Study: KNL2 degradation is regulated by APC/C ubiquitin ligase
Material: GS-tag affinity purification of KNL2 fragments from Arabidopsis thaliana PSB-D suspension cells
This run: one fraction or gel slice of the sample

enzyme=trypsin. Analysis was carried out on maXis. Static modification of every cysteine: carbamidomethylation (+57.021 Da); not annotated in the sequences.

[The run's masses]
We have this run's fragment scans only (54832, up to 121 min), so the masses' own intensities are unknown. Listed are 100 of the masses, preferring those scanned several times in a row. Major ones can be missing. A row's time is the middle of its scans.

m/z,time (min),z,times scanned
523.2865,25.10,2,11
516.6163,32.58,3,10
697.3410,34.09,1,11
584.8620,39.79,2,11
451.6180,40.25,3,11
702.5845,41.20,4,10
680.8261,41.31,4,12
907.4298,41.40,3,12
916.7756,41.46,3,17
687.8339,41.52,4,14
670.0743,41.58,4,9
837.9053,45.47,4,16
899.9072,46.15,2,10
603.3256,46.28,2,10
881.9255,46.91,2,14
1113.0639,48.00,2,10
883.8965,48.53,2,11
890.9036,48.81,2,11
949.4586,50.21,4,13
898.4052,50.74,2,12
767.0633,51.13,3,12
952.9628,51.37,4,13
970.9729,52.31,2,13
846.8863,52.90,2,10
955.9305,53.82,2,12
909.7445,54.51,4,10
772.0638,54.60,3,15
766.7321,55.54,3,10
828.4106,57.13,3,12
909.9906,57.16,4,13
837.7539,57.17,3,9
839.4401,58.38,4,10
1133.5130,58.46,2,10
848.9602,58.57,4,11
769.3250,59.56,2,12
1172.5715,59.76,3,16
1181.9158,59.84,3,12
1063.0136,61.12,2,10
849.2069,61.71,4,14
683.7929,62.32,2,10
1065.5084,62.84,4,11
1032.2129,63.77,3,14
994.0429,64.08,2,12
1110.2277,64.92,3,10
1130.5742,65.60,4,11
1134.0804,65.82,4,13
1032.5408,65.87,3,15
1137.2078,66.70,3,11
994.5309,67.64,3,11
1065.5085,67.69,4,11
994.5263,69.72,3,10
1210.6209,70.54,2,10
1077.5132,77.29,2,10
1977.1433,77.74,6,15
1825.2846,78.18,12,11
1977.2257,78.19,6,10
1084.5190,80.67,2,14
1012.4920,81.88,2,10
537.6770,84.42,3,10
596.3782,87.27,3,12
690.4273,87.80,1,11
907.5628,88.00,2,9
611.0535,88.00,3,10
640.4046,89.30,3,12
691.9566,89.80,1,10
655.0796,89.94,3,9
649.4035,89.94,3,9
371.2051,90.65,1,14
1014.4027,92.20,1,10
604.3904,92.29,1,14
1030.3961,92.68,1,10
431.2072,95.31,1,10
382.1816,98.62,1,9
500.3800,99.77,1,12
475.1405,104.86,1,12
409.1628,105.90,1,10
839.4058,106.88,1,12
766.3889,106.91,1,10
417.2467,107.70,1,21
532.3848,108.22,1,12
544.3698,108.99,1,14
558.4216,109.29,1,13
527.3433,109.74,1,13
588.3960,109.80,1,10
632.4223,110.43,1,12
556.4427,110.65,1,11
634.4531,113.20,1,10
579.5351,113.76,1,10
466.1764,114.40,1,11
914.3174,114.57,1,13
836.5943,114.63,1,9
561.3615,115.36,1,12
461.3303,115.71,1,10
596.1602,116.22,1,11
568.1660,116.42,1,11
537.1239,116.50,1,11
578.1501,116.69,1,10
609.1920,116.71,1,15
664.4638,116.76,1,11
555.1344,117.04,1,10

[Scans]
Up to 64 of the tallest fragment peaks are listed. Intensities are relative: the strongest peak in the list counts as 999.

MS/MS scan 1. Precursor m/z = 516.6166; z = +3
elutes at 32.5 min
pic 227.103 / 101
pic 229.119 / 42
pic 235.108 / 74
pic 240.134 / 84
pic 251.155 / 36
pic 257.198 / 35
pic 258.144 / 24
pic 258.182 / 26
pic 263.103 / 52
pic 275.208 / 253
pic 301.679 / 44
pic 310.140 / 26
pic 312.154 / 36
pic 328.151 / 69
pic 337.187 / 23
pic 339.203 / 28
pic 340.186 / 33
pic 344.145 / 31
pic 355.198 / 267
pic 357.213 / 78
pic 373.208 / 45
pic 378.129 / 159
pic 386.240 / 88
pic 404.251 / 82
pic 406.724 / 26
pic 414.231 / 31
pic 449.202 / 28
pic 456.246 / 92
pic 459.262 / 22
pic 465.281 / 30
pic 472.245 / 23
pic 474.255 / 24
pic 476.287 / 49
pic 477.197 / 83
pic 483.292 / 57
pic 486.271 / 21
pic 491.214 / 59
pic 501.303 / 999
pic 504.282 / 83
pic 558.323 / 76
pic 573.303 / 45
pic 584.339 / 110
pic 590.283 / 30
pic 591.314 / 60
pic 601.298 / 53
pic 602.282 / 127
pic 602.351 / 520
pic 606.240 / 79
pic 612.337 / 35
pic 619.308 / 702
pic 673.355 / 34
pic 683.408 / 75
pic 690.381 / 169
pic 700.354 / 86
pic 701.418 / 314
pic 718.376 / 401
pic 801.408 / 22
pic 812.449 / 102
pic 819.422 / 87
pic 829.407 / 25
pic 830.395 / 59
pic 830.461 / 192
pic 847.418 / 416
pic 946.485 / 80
Candidate: KIDFDVEVTPEKK 0.99
Interpreted peaks: 275.208 = y2 | 404.251 = y3 | 501.303 = y4 | 251.155 = y4^2 | 602.351 = y5 | 301.679 = y5^2 | 701.418 = y6 | 830.461 = y7 | 357.213 = b3 | 504.282 = b4 | 619.308 = b5 | 718.376 = b6 | 847.418 = b7 | 946.485 = b8 | 257.198 = y2-H2O | 258.182 = y2-NH3 | 386.240 = y3-H2O | 483.292 = y4-H2O | 584.339 = y5-H2O | 683.408 = y6-H2O | 812.449 = y7-H2O | 339.203 = b3-H2O | 340.186 = b3-NH3 | 486.271 = b4-H2O | 601.298 = b5-H2O | 602.282 = b5-NH3 | 829.407 = b7-H2O | 830.395 = b7-NH3 | 476.287 = a4 | 591.314 = a5 | 690.381 = a6 | 819.422 = a7 | 227.103 = int. PE | 229.119 = int. ID | 235.108 = int. DF-CO | 240.134 = int. EK-H2O | 258.144 = int. EK | 263.103 = int. DF | 310.140 = int. TPE-H2O | 328.151 = int. TPE | 337.187 = int. PEK-H2O | 344.145 = int. DVE | 355.198 = int. PEK | 378.129 = int. DFD | 456.246 = int. TPEK | 477.197 = int. DFDV | 491.214 = int. IDFD

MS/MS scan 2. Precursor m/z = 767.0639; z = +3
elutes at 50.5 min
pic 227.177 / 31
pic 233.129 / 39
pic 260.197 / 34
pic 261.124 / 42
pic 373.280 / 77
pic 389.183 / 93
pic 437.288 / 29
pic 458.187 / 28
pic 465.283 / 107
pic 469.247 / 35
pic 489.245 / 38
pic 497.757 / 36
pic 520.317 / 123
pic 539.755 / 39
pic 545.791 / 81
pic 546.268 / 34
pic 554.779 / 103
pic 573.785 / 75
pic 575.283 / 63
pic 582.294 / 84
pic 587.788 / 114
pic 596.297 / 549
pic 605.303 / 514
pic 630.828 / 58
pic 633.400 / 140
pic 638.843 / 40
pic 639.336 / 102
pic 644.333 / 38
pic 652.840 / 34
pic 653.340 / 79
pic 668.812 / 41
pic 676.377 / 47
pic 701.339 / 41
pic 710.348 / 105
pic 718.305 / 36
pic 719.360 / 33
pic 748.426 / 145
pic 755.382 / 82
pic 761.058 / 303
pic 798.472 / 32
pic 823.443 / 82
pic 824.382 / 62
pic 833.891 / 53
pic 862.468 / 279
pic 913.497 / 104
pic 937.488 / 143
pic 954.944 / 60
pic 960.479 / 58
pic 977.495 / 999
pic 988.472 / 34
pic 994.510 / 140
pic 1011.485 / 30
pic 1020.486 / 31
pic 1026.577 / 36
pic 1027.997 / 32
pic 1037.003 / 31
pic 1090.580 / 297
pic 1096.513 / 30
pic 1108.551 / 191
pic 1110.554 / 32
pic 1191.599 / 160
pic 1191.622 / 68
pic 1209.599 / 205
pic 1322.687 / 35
Candidate: IITHPNFNGNTLDNDIM[Oxidation]LIK 0.99
Interpreted peaks: 260.197 = y2 | 373.280 = y3 | 520.317 = y4 | 633.400 = y5 | 748.426 = y6 | 862.468 = y7 | 977.495 = y8 | 489.245 = y8^2 | 1090.580 = y9 | 545.791 = y9^2 | 1191.622 = y10 | 653.340 = y11^2 | 1037.003 = y18^2 | 227.177 = b2 | 465.283 = b4 | 676.377 = b6 | 823.443 = b7 | 937.488 = b8 | 469.247 = b8^2 | 994.510 = b9 | 497.757 = b9^2 | 1108.551 = b10 | 554.779 = b10^2 | 1209.599 = b11 | 605.303 = b11^2 | 1322.687 = b12 | 719.360 = b13^2 | 833.891 = b15^2 | 1020.486 = b18^2 | 798.472 = y7-CH4SO | 913.497 = y8-CH4SO | 960.479 = y8-NH3 | 1026.577 = y9-CH4SO | 644.333 = y11-H2O^2 | 1027.997 = y18-H2O^2 | 546.268 = b10-NH3^2 | 1191.599 = b11-H2O | 596.297 = b11-H2O^2 | 652.840 = b12-H2O^2 | 710.348 = b13-H2O^2 | 954.944 = b17-H2O^2 | 1011.485 = b18-H2O^2 | 437.288 = a4 | 761.058 = parent-H2O^3 | 458.187 = int. LDND

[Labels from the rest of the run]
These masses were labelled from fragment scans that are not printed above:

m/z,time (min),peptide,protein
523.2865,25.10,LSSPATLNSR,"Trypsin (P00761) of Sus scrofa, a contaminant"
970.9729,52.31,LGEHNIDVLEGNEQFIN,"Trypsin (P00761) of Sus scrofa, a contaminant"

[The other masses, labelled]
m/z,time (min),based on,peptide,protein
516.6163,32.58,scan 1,KIDFDVEVTPEKK,KNL2
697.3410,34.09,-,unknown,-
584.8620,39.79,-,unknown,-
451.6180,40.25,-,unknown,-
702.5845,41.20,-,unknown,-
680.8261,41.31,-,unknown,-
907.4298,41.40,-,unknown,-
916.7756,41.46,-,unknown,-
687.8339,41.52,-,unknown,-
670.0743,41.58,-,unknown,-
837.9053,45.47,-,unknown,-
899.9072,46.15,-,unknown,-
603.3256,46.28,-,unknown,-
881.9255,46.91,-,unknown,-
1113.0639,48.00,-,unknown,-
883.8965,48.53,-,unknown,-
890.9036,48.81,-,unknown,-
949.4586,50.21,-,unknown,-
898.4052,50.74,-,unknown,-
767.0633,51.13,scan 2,IITHPNFNGNTLDNDIM[Oxidation]LIK,"Trypsin (P00761) of Sus scrofa, a contaminant"
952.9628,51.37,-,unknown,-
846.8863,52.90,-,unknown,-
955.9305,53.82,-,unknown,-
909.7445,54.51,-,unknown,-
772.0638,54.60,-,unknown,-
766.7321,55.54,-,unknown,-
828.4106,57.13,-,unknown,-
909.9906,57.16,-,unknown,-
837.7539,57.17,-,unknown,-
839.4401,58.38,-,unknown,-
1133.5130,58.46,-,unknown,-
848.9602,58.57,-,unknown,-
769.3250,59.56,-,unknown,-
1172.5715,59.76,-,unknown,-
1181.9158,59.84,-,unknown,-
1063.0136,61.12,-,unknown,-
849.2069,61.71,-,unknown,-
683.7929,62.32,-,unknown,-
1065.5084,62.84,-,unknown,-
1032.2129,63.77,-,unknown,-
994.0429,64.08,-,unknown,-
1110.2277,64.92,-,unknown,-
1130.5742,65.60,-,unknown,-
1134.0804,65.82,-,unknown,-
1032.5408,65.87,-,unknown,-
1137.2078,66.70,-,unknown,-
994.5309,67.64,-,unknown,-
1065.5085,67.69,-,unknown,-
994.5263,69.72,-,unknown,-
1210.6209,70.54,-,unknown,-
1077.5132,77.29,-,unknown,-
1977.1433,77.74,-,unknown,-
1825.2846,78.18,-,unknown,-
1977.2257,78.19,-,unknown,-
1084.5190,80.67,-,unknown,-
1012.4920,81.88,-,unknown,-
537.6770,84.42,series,"probably a PEG-type polymer or detergent, one of a series 44.026 Da apart in neutral mass",-
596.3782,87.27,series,"probably a PEG-type polymer or detergent, one of a series 44.026 Da apart in neutral mass",-
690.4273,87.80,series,"probably a PEG-type polymer or detergent, one of a series 44.026 Da apart in neutral mass",-
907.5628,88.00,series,"probably a PEG-type polymer or detergent, one of a series 44.026 Da apart in neutral mass",-
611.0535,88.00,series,"probably a PEG-type polymer or detergent, one of a series 44.026 Da apart in neutral mass",-
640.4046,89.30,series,"probably a PEG-type polymer or detergent, one of a series 44.026 Da apart in neutral mass",-
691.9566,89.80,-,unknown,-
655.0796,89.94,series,"probably a PEG-type polymer or detergent, one of a series 44.026 Da apart in neutral mass",-
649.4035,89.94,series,"probably a PEG-type polymer or detergent, one of a series 44.026 Da apart in neutral mass",-
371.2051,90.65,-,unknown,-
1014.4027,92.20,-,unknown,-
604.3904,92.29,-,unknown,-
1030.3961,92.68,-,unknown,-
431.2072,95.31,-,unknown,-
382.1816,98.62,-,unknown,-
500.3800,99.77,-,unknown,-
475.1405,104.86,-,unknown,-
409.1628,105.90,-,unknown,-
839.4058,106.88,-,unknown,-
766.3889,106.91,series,"probably a PEG-type polymer or detergent, one of a series 44.026 Da apart in neutral mass",-
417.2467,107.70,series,"probably a PEG-type polymer or detergent, one of a series 44.026 Da apart in neutral mass",-
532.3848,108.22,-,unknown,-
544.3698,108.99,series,"probably a PEG-type polymer or detergent, one of a series 44.026 Da apart in neutral mass",-
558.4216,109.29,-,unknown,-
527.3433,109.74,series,"probably a PEG-type polymer or detergent, one of a series 44.026 Da apart in neutral mass",-
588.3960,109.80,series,"probably a PEG-type polymer or detergent, one of a series 44.026 Da apart in neutral mass",-
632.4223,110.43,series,"probably a PEG-type polymer or detergent, one of a series 44.026 Da apart in neutral mass",-
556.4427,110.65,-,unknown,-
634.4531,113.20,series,"probably a PEG-type polymer or detergent, one of a series 44.026 Da apart in neutral mass",-
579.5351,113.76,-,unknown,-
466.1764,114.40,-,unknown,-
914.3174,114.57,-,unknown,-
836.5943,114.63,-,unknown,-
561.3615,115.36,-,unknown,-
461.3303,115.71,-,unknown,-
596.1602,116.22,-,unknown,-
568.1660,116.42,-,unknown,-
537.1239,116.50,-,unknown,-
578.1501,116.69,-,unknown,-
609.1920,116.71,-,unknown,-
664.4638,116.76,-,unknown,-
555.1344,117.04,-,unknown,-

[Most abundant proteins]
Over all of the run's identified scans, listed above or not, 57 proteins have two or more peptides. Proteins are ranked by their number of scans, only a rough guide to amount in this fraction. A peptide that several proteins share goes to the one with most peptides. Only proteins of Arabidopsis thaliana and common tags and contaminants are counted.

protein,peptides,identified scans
"Trypsin (P00761, Sus scrofa), a common contaminant",33,242
"Keratin, type II cytoskeletal 1 (KRT1, P04264, Homo sapiens), a common contaminant",56,192
"Keratin, type I cytoskeletal 10 (KRT10, P13645, Homo sapiens), a common contaminant",45,189
"Keratin, type II cytoskeletal 2 epidermal (KRT2, P35908, Homo sapiens), a common contaminant",46,130
"Keratin, type I cytoskeletal 9 (KRT9, P35527, Homo sapiens), a common contaminant",38,126
"Kinetochore-associated protein KNL-2 homolog (KNL2, F4KCE9)",17,91
"Keratin, type I cytoskeletal 14 (KRT14, P02533, Homo sapiens), a common contaminant",22,50
"Keratin, type II cytoskeletal 6A (KRT6A, P02538, Homo sapiens), a common contaminant",18,40
"Elongation factor Tu, chloroplastic (TUFA, P17745)",10,35
"Immunoglobulin G-binding protein G (spg, P06654, Streptococcus sp.), a common contaminant",3,26
"Protein MODIFIER OF SNC1 1 (MOS1, Q9SB63)",11,22
"Keratin, type II cytoskeletal 5 (KRT5, P13647, Homo sapiens), a common contaminant",10,21
"Tubulin beta-7 chain (TUBB7, P29515)",9,20
"Actin-7 (ACT7, P53492)",7,19
"Eukaryotic initiation factor 4A-2 (TIF4A-2, P41377)",8,17
"Keratin, type I cytoskeletal 16 (KRT16, P08779, Homo sapiens), a common contaminant",7,17
"Eukaryotic aspartyl protease family protein (F15G16.210, Q9M356)",8,13
"Endoglucanase 9 (CEL3, Q9C9H5)",6,13
"Large ribosomal subunit protein uL1c (AN1_LOCUS10774, A0A654F199)",6,13
"Aspartyl protease family protein 2 (APF2, Q9LNJ3)",4,13
"Desmoglein-1 (DSG1, Q02413, Homo sapiens), a common contaminant",6,12
"S-adenosylmethionine synthase 4 (METK4, Q9LUT2)",5,12
"RGG repeats nuclear RNA binding protein C (RGGC, Q9LVT8)",5,12
"dihydrolipoyllysine-residue succinyltransferase (AXX17_At5g54170, A0A178UHF6)",4,12
"Heat shock 70 kDa protein 1 (HSP70-1, P22953) (or a close relative)",5,10
"Tubulin alpha-2 chain (TUBA2, B9DGT7) (or a close relative)",4,10
"Alpha-S1-casein (CSN1S1, P02662, Bos taurus), a common contaminant",3,8
"Ribulose bisphosphate carboxylase/oxygenase activase, chloroplastic (RCA, P10896)",4,7
"RGG repeats nuclear RNA binding protein B (RGGB, O23593)",3,7
"Keratin, type II cytoskeletal 6B (KRT6B, P04259, Homo sapiens), a common contaminant",4,6
"Splicing factor 3B subunit 4 (AT9943_LOCUS7050, A0A7G2E980)",4,6
"Ribulose bisphosphate carboxylase large chain (rbcL, O03042)",3,6
"Chaperone protein dnaJ 3 (ATJ3, Q94AW8)",3,5
"Elongation factor 1-alpha 1 (A1, P0DH99)",3,5
"Phosphoglycerate kinase 3, cytosolic (PGK3, Q9SAJ4)",3,5
"Keratin, type I cytoskeletal 17 (KRT17, Q04695, Homo sapiens), a common contaminant",3,5
"Dermcidin (DCD, P81605, Homo sapiens), a common contaminant",3,5
"Tubulin beta-3 chain (TUBB3, Q9ASR0)",2,5
"ATP sulfurylase 4, chloroplastic (APS4, Q9S7D8)",2,5
"Albumin (ALB, P02768, Homo sapiens), a common contaminant",2,5
"Eukaryotic initiation factor 4A-III homolog (EIF4A3, Q94A52)",3,4
"SH3 domain-containing protein 3 (SH3P3, Q8L7W0)",2,4
"Hornerin (HRNR, Q86YZ3, Homo sapiens), a common contaminant",2,4
"DEAD-box ATP-dependent RNA helicase 53, mitochondrial (RH53, Q9LUW5)",3,3
"hypothetical protein (AT9943_LOCUS16861, A0A7G2F177)",3,3
"26S proteasome regulatory subunit 6A homolog A (RPT5A, Q9SEI2)",2,3
"Elongation factor Tu, mitochondrial (TUFA, Q9ZT91)",2,3
"Probable elongation factor 1-gamma 2 (At1g57720, Q9FVT2)",2,3
"Filaggrin-2 (FLG2, Q5D862, Homo sapiens), a common contaminant",2,3
"NADPH:adrenodoxin oxidoreductase, mitochondrial (AT9943_LOCUS17308, A0A7G2F2M8)",2,3
"Large ribosomal subunit protein uL4y (RPL4D, P49691) (or a close relative)",2,2
"SART-1 family protein DOT2 (DOT2, Q9LFE0)",2,2
"DEAD-box ATP-dependent RNA helicase 3, chloroplastic (RH3, Q8L7S8)",2,2
"Cell division protein FtsZ homolog 2-1, chloroplastic (FTSZ2-1, O82533)",2,2
"Multiple organellar RNA editing factor 8, chloroplastic/mitochondrial (MORF8, Q9LKA5)",2,2
"CobW C-terminal domain-containing protein (At1g80480, A0A654ESB2)",2,2
"hypothetical protein (AXX17_At3g43230, A0A178VJM9)",2,2